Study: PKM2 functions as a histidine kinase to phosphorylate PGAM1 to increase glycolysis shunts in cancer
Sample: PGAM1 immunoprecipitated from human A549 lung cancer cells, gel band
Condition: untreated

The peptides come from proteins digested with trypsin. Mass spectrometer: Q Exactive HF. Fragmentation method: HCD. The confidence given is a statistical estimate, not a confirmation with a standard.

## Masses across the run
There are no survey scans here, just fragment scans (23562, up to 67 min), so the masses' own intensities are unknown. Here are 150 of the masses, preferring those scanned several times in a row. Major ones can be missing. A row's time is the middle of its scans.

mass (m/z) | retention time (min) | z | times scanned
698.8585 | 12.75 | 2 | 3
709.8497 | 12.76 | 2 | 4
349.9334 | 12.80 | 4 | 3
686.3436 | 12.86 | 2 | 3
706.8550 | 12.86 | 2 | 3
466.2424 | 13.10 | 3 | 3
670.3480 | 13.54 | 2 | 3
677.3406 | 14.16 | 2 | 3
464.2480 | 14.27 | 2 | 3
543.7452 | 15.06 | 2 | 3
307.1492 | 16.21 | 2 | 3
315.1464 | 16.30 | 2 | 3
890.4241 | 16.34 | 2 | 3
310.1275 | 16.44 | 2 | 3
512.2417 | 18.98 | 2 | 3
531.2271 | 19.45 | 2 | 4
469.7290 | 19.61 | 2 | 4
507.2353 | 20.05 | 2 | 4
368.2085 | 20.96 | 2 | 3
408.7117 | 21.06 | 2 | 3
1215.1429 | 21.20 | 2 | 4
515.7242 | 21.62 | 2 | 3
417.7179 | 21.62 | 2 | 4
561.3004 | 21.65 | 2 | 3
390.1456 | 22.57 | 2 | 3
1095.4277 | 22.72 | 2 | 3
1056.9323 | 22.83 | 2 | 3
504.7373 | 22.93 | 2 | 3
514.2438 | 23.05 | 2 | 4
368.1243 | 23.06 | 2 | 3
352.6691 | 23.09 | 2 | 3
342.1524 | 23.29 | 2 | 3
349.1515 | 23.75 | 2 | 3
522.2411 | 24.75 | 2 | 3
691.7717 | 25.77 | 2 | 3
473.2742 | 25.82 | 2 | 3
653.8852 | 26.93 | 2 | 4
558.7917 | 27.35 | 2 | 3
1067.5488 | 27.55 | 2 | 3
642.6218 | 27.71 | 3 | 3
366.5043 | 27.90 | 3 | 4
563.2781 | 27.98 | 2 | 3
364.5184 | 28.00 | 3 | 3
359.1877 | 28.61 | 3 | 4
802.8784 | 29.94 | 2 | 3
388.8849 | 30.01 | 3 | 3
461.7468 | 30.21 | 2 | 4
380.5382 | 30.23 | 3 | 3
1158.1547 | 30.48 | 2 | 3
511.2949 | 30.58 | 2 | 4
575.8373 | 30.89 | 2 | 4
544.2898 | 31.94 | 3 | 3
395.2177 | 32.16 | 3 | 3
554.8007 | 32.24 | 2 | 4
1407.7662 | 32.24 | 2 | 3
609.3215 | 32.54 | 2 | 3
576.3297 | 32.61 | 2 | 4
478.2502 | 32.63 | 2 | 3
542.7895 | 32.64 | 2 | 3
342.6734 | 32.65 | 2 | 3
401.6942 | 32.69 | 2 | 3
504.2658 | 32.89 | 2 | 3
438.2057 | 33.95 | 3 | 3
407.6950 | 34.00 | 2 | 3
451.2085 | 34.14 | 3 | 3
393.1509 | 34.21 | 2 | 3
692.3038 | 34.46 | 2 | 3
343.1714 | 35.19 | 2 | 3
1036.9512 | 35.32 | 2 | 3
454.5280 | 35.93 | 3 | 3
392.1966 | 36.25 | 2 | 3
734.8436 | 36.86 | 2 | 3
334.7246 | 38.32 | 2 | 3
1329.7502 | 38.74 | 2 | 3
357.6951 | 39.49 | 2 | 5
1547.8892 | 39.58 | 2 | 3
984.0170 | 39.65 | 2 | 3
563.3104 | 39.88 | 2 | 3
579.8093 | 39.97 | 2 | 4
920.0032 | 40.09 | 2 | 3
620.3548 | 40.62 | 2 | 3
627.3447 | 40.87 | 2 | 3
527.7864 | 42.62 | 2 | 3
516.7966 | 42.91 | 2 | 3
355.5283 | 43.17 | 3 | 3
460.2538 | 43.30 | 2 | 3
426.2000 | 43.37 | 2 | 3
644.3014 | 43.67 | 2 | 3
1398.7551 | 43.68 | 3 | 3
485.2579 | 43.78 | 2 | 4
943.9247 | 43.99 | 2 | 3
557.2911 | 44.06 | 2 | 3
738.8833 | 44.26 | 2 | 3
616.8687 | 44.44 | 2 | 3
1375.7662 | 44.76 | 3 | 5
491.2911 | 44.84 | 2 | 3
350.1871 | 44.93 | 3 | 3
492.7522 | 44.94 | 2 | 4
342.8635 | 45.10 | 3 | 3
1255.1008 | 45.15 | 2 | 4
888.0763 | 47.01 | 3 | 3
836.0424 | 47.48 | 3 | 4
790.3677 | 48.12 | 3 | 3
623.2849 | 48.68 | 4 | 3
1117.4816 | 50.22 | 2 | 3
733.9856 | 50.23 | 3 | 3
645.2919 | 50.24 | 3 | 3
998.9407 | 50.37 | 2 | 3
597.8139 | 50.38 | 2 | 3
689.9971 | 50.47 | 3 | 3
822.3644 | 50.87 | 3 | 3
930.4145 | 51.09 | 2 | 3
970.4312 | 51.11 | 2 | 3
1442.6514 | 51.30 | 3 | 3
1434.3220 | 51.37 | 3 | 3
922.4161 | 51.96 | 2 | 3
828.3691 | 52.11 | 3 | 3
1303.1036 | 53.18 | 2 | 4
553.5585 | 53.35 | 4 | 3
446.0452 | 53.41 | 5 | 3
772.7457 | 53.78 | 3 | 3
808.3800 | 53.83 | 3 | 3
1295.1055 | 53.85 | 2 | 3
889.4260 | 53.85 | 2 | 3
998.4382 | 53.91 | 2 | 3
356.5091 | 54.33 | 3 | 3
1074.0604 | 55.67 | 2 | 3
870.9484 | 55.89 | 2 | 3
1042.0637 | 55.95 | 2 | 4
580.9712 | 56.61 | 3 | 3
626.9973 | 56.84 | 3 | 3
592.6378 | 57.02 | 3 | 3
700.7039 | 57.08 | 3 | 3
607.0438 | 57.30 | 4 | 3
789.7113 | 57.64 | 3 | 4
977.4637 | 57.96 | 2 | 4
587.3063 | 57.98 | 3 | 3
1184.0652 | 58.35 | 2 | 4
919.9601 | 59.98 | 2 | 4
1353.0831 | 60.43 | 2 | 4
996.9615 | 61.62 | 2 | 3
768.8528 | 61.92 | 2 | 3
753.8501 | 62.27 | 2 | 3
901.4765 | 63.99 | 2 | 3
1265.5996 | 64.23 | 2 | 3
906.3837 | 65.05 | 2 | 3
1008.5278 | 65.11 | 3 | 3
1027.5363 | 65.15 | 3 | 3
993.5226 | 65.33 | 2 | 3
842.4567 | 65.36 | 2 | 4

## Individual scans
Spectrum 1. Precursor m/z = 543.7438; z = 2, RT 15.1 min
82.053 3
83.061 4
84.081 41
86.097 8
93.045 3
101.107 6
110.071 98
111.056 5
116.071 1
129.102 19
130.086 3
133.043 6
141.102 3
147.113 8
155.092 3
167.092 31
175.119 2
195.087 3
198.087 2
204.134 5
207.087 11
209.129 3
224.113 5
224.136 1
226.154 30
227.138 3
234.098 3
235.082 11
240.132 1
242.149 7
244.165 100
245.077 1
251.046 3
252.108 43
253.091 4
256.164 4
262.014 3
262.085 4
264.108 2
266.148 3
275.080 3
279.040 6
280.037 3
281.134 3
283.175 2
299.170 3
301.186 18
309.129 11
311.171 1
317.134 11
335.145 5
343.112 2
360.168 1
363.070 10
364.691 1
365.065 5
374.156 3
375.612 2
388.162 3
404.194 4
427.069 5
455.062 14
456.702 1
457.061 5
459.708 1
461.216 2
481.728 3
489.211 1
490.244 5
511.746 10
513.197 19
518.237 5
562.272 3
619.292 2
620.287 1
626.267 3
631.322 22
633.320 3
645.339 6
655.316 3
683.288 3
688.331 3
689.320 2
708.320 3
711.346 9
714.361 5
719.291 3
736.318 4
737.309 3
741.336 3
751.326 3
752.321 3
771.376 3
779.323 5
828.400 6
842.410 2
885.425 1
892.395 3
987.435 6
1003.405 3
Matched peaks: 147.113 = y(1) +K; 244.165 = y(2) +P; 404.194 = y(3) +C(cam); 461.216 = y(4) +G; 518.237 = y(5) +G; 631.322 = y(6) +L; 892.395 = y(8) +NM(ox); 195.087 = b(1) +(cam)-H; 309.129 = b(2) +N; 626.267 = b(5) +M(ox)LG; 683.288 = b(6) +G; 129.102 = y(1)-H2O; 130.086 = y(1)-NH3; 226.154 = y(2)-H2O; 227.138 = y(2)-NH3; 714.361 = y(7)-CH4SO; 828.400 = y(8)-CH4SO; 562.272 = b(5)-CH4SO; 619.292 = b(6)-CH4SO; 779.323 = b(7)-CH4SO; 167.092 = a(1); 281.134 = a(2); 511.746 = precursor-CH4SO++; 275.080 = internal GGC(cam); 388.162 = internal LGGC(cam); 84.081 = K-NH3 immonium; 86.097 = L/I immonium; 101.107 = K immonium; 110.071 = H immonium; 133.043 = C(cam) immonium
Top hit: (cam)-HNM(ox)LGGC(cam)PK
Est. probability: 0.80
Other candidates: H(cam)NM(ox)LGGC(cam)PK, 0.10
Same sequence; the site is what is uncertain.

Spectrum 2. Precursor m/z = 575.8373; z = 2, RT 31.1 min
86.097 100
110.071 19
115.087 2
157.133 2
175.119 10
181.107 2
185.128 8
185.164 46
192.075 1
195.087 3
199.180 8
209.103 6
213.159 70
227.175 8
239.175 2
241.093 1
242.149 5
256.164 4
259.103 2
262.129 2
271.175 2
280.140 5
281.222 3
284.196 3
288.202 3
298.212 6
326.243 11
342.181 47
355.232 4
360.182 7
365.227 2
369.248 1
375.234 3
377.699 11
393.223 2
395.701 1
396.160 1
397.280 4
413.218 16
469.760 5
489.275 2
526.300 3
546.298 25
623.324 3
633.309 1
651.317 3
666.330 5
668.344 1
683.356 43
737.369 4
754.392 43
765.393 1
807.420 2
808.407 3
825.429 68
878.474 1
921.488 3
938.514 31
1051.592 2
Matched peaks: 175.119 = y(1) +R; 288.202 = y(2) +L; 375.234 = y(3) +S; 489.275 = y(4) +N; 546.298 = y(5) +G; 683.356 = y(6) +H; 342.181 = y(6)++; 754.392 = y(7) +A; 377.699 = y(7)++; 825.429 = y(8) +A; 413.218 = y(8)++; 938.514 = y(9) +I; 469.760 = y(9)++; 1051.592 = y(10) +L; 526.300 = y(10)++; 213.159 = b(2) +VL; 326.243 = b(3) +I; 397.280 = b(4) +A; 271.175 = y(2)-NH3; 666.330 = y(6)-NH3; 737.369 = y(7)-NH3; 807.420 = y(8)-H2O; 808.407 = y(8)-NH3; 921.488 = y(9)-NH3; 185.164 = a(2); 157.133 = internal IA-CO; 181.107 = internal AH-CO; 185.128 = internal IA; 195.087 = internal HG; 199.180 = internal LI-CO; 209.103 = internal AH; 227.175 = internal LI; 241.093 = internal GNS-H2O; 256.164 = internal IAA; 259.103 = internal GNS; 280.140 = internal AAH; 298.212 = internal LIA; 369.248 = internal LIAA; 393.223 = internal IAAH; 396.160 = internal HGNS; 86.097 = L/I immonium; 110.071 = H immonium
Top hit: VLIAAHGNSLR
Est. probability: 0.95
Other candidates: VIIAAHGNSLR, 0.05
Mass alone cannot separate the I and L versions.

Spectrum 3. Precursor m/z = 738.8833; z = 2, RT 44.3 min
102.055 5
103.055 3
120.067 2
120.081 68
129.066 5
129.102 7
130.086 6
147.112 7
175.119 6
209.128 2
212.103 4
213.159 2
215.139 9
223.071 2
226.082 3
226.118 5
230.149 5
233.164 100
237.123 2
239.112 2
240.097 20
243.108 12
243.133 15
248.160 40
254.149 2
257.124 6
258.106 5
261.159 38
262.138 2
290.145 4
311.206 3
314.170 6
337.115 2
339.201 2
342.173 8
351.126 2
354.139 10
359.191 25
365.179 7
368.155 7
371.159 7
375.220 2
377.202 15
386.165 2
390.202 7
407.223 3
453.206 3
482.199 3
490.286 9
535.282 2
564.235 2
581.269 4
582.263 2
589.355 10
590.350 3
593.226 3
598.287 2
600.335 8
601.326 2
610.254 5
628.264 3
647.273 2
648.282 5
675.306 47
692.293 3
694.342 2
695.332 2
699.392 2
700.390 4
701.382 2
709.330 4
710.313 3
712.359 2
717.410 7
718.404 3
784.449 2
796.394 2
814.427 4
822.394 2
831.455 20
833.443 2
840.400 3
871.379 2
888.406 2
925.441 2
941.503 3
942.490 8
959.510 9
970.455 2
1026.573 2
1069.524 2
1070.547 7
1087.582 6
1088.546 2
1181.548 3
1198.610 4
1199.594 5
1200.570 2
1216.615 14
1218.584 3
Matched peaks: 147.112 = y(1) +K; 248.160 = y(2) +T; 377.202 = y(3) +E; 490.286 = y(4) +L; 589.355 = y(5) +V; 717.410 = y(6) +Q; 831.455 = y(7) +N; 959.510 = y(8) +Q; 1216.615 = y(10) +EQ; 261.159 = b(2) +FL; 390.202 = b(3) +E; 129.102 = y(1)-H2O; 130.086 = y(1)-NH3; 230.149 = y(2)-H2O; 359.191 = y(3)-H2O; 700.390 = y(6)-NH3; 814.427 = y(7)-NH3; 407.223 = y(7)-H2O++; 941.503 = y(8)-H2O; 942.490 = y(8)-NH3; 1070.547 = y(9)-NH3; 535.282 = y(9)-H2O++; 1198.610 = y(10)-H2O; 1199.594 = y(10)-NH3; 970.455 = b(8)-NH3; 233.164 = a(2); 213.159 = internal VL; 215.139 = internal LE-CO; 240.097 = internal EQ-H2O; 243.108 = internal QN; 243.133 = internal LE; 257.124 = internal QQ; 258.106 = internal EQ; 342.173 = internal NQV; 368.155 = internal EQQ-H2O; 386.165 = internal EQQ; 102.055 = E immonium; 120.081 = F immonium
Top hit: FLEQQNQVLETK
Est. probability: 0.99

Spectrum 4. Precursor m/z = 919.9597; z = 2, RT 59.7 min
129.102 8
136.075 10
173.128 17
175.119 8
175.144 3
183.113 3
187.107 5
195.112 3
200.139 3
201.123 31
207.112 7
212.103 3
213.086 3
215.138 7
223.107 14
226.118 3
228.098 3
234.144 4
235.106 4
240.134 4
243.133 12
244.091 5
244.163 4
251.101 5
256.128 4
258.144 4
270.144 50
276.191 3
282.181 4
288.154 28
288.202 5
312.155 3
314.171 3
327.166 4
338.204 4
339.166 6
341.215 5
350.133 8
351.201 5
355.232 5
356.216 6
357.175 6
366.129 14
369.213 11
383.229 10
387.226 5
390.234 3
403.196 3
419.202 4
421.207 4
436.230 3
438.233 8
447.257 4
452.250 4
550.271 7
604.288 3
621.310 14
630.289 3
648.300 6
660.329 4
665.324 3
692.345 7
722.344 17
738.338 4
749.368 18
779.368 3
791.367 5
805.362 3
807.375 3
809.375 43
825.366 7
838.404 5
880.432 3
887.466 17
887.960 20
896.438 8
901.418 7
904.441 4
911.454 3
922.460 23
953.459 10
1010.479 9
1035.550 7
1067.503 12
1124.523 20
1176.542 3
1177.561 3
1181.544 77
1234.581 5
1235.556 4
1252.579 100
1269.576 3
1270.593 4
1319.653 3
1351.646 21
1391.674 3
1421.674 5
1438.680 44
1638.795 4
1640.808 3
Matched peaks: 175.119 = y(1) +R; 436.230 = y(4) +FGG; 550.271 = y(6) +GG; 621.310 = y(7) +A; 692.345 = y(8) +A; 749.368 = y(9) +G; 896.438 = y(10) +F; 953.459 = y(11) +G; 1010.479 = y(12) +G; 1067.503 = y(13) +G; 1124.523 = y(14) +G; 1181.544 = y(15) +G; 1252.579 = y(16) +A; 1351.646 = y(17) +V; 1438.680 = y(18) +S; 1638.795 = y(20) +SI; 201.123 = b(2) +SI; 288.154 = b(3) +S; 419.202 = y(4)-NH3; 604.288 = y(7)-NH3; 1235.556 = y(16)-NH3; 183.113 = b(2)-H2O; 270.144 = b(3)-H2O; 383.229 = b(4)-H2O; 173.128 = a(2); 911.454 = precursor-NH3++; 187.107 = internal SV; 240.134 = internal SVA-H2O; 258.144 = internal SVA; 387.226 = internal SISV
Top hit: SISISVAGGGGGFGAAGGFGGR
Est. probability: 0.99

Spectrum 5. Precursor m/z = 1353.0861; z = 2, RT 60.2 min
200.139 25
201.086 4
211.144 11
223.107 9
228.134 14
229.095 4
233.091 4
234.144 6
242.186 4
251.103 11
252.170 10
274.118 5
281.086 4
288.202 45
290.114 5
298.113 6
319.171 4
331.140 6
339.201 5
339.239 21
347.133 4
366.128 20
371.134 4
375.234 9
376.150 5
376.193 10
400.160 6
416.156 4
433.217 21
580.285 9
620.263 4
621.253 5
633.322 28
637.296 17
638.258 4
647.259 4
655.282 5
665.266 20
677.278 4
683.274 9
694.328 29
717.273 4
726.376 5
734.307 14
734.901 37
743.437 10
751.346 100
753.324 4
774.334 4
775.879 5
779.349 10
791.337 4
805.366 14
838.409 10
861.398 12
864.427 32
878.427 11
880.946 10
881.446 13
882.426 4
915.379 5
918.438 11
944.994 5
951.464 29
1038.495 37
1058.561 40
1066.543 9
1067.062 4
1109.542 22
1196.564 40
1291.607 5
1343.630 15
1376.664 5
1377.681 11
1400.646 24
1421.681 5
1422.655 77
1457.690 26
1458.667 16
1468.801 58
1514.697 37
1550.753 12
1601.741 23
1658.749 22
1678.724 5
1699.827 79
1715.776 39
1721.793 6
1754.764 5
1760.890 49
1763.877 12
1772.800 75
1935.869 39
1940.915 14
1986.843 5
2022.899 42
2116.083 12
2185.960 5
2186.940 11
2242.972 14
Matched peaks: 319.171 = y(3) +GSR; 376.193 = y(4) +G; 433.217 = y(5) +G; 580.285 = y(6) +F; 637.296 = y(7) +G; 694.328 = y(8) +G; 751.346 = y(9) +G; 864.427 = y(10) +L; 951.464 = y(11) +S; 1038.495 = y(12) +S; 1109.542 = y(13) +A; 1196.564 = y(14) +S; 1343.630 = y(15) +F; 1400.646 = y(16) +G; 1457.690 = y(17) +G; 1514.697 = y(18) +G; 1601.741 = y(19) +S; 1658.749 = y(20) +G; 1715.776 = y(21) +G; 1772.800 = y(22) +G; 1935.869 = y(23) +Y; 2022.899 = y(24) +S; 2185.960 = y(25) +Y; 2242.972 = y(26) +G; 229.095 = b(4); 683.274 = b(8); 734.307 = y(9)-NH3; 1754.764 = y(22)-H2O; 298.113 = b(5)-H2O; 665.266 = b(8)-H2O; 915.379 = b(10)-H2O; 655.282 = a(8); 223.107 = internal YS-CO; 228.134 = internal LGG; 233.091 = internal YS-H2O; 251.103 = internal YS
Top hit: GGGGSFGYSYGGGSGGGFSASSLGGGFGGGSR
Est. probability: 0.99

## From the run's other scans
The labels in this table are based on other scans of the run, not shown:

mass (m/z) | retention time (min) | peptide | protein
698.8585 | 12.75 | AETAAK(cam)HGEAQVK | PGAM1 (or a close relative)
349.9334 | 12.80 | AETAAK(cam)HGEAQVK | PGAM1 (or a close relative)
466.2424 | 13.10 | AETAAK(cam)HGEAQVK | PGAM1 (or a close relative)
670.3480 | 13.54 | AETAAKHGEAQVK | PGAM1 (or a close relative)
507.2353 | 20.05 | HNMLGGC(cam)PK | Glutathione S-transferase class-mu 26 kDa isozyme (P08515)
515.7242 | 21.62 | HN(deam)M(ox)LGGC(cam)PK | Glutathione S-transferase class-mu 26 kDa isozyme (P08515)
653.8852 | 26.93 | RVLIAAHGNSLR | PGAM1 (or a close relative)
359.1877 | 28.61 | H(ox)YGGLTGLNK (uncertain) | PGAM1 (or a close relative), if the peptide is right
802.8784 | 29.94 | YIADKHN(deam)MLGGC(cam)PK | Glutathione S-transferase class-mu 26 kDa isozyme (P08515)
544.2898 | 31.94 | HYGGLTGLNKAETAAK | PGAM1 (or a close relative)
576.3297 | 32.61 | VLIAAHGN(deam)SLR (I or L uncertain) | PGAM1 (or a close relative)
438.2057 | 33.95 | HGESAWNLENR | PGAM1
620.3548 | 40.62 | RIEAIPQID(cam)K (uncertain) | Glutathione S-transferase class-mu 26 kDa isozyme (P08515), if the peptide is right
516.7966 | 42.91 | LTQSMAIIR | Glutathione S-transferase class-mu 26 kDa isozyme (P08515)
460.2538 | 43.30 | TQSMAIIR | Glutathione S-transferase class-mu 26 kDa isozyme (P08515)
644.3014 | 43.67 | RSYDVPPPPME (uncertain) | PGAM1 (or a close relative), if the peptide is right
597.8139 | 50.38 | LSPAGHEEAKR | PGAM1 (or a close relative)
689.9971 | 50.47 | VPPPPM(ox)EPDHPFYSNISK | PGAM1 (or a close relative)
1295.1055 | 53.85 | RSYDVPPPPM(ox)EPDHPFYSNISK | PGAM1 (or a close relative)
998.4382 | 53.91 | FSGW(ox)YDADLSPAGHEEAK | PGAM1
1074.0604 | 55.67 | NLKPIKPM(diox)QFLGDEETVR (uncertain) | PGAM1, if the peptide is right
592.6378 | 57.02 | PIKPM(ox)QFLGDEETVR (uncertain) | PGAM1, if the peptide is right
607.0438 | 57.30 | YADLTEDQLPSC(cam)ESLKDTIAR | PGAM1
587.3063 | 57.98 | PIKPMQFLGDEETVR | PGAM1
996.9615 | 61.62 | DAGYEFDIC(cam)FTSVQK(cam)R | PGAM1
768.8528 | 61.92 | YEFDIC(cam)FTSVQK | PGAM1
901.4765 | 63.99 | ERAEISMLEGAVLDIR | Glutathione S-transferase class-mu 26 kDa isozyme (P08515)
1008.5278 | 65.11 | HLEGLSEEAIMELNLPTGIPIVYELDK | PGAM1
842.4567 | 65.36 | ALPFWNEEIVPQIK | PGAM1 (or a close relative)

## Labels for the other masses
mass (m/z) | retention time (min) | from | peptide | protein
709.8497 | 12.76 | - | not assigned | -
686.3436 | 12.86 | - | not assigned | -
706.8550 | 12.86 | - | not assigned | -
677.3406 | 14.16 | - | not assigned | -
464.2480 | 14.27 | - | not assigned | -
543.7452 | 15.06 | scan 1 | (cam)-HNM(ox)LGGC(cam)PK (site uncertain) | Glutathione S-transferase class-mu 26 kDa isozyme (P08515)
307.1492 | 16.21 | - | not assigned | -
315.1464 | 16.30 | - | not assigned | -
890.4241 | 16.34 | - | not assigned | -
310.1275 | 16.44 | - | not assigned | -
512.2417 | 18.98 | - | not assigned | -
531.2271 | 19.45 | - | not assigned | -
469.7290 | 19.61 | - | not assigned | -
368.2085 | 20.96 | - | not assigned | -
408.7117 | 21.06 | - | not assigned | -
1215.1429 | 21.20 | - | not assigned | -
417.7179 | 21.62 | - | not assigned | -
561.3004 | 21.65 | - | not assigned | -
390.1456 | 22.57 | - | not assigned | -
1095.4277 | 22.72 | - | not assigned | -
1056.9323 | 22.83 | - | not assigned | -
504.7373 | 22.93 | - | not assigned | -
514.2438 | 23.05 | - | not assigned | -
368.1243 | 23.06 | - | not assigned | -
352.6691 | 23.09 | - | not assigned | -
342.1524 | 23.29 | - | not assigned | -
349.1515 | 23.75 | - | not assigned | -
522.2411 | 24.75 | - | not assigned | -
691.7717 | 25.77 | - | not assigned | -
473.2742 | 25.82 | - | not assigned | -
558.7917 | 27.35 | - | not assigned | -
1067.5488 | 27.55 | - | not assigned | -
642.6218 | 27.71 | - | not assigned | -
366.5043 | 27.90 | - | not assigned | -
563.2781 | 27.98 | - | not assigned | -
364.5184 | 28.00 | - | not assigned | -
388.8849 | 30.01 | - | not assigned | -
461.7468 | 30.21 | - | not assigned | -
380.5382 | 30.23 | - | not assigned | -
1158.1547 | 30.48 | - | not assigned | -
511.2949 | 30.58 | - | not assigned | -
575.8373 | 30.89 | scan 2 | VLIAAHGNSLR | PGAM1 (or a close relative)
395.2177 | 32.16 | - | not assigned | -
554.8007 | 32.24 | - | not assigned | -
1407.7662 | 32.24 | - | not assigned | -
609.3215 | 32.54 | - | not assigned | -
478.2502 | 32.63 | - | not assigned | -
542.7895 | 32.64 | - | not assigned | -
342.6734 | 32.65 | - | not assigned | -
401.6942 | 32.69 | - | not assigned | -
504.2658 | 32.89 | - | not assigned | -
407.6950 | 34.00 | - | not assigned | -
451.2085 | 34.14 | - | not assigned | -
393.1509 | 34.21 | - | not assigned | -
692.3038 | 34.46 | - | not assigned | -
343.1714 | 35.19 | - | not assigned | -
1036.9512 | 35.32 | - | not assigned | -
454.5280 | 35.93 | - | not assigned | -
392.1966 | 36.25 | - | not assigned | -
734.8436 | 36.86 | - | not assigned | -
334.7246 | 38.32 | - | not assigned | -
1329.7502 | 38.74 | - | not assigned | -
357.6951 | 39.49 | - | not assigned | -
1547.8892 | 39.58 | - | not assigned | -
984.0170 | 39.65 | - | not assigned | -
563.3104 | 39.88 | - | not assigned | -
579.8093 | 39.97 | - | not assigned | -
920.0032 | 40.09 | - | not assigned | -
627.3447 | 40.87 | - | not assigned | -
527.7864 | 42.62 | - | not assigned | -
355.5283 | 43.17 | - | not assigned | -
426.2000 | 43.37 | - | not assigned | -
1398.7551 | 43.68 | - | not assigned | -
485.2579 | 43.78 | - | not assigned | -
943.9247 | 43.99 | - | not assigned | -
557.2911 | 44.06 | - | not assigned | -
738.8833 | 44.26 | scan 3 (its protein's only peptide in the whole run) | FLEQQNQVLETK | KRT73 (or a close relative), a contaminant (rests on one peptide)
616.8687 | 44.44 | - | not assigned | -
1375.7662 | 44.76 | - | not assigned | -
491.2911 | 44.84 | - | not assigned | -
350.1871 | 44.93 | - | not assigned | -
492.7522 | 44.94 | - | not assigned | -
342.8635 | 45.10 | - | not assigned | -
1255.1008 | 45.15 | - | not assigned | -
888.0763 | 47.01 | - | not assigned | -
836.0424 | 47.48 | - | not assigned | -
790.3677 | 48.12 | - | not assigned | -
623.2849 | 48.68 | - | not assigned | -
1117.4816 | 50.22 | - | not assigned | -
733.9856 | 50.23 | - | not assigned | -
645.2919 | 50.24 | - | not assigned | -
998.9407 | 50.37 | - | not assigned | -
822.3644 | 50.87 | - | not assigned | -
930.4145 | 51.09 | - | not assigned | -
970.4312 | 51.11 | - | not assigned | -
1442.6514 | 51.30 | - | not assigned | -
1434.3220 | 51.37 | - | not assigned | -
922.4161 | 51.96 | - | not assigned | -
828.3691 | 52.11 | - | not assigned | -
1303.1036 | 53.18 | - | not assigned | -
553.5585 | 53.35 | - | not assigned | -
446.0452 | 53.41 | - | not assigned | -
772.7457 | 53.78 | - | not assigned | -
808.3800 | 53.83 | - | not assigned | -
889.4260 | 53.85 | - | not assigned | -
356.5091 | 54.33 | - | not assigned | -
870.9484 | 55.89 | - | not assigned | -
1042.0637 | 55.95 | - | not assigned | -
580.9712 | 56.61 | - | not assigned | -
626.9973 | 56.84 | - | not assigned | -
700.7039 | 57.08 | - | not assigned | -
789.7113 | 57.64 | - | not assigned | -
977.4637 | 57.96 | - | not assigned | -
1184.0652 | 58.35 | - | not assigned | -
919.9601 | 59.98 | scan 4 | SISISVAGGGGGFGAAGGFGGR | KRT2 (or a close relative), a contaminant
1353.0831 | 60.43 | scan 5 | GGGGSFGYSYGGGSGGGFSASSLGGGFGGGSR | KRT9 (or a close relative), a contaminant
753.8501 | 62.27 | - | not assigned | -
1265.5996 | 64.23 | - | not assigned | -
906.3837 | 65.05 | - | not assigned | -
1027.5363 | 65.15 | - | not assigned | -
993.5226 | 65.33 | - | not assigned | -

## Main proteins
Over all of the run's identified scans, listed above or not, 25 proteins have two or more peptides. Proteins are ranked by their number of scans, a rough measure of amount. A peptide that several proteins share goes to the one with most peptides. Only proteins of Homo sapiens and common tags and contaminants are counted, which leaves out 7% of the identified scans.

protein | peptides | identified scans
Phosphoglycerate mutase 1 (PGAM1, P18669) | 187 | 1318
Glutathione S-transferase class-mu 26 kDa isozyme (P08515, Schistosoma japonicum) | 86 | 458
Keratin, type II cytoskeletal 1 (KRT1, P04264), a common contaminant | 38 | 80
Keratin, type I cytoskeletal 9 (KRT9, P35527), a common contaminant | 35 | 75
Keratin, type I cytoskeletal 10 (KRT10, P13645), a common contaminant | 26 | 41
Trypsin (P00761, Sus scrofa), a common contaminant | 15 | 41
Proto-oncogene tyrosine-protein kinase Src (SRC, P12931) | 19 | 32
Keratin, type II cytoskeletal 2 epidermal (KRT2, P35908), a common contaminant | 22 | 30
Hornerin (HRNR, Q86YZ3), a common contaminant | 13 | 23
Pyruvate kinase PKM (PKM, P14618) | 16 | 20
UDP-N-acetylglucosamine--peptide N-acetylglucosaminyltransferase 110 kDa subunit (OGT, O15294) | 10 | 14
Probable phosphoglycerate mutase 4 (PGAM4, Q8N0Y7) | 8 | 12
Keratin, type I cytoskeletal 14 (KRT14, P02533), a common contaminant | 7 | 12
Keratin, type II cytoskeletal 5 (KRT5, P13647), a common contaminant | 10 | 10
Keratin, type II cytoskeletal 6A (KRT6A, P02538), a common contaminant | 8 | 9
Phosphoglycerate mutase 2 (PGAM2, P15259) | 4 | 6
Keratin, type I cytoskeletal 16 (KRT16, P08779), a common contaminant | 3 | 5
Desmoplakin (DSP, P15924) | 4 | 4
Junction plakoglobin (JUP, P14923) | 3 | 3
Retinol-binding protein 3 (RBP3, P10745) | 2 | 2
Cathepsin F (CTSF, Q9UBX1) | 2 | 2
Dermcidin (DCD, P81605), a common contaminant | 2 | 2
Desmoglein-1 (DSG1, Q02413), a common contaminant | 2 | 2
Albumin (ALB, P02769, Bos taurus), a common contaminant | 2 | 2
Alpha-S1-casein (CSN1S1, P02662, Bos taurus), a common contaminant | 2 | 2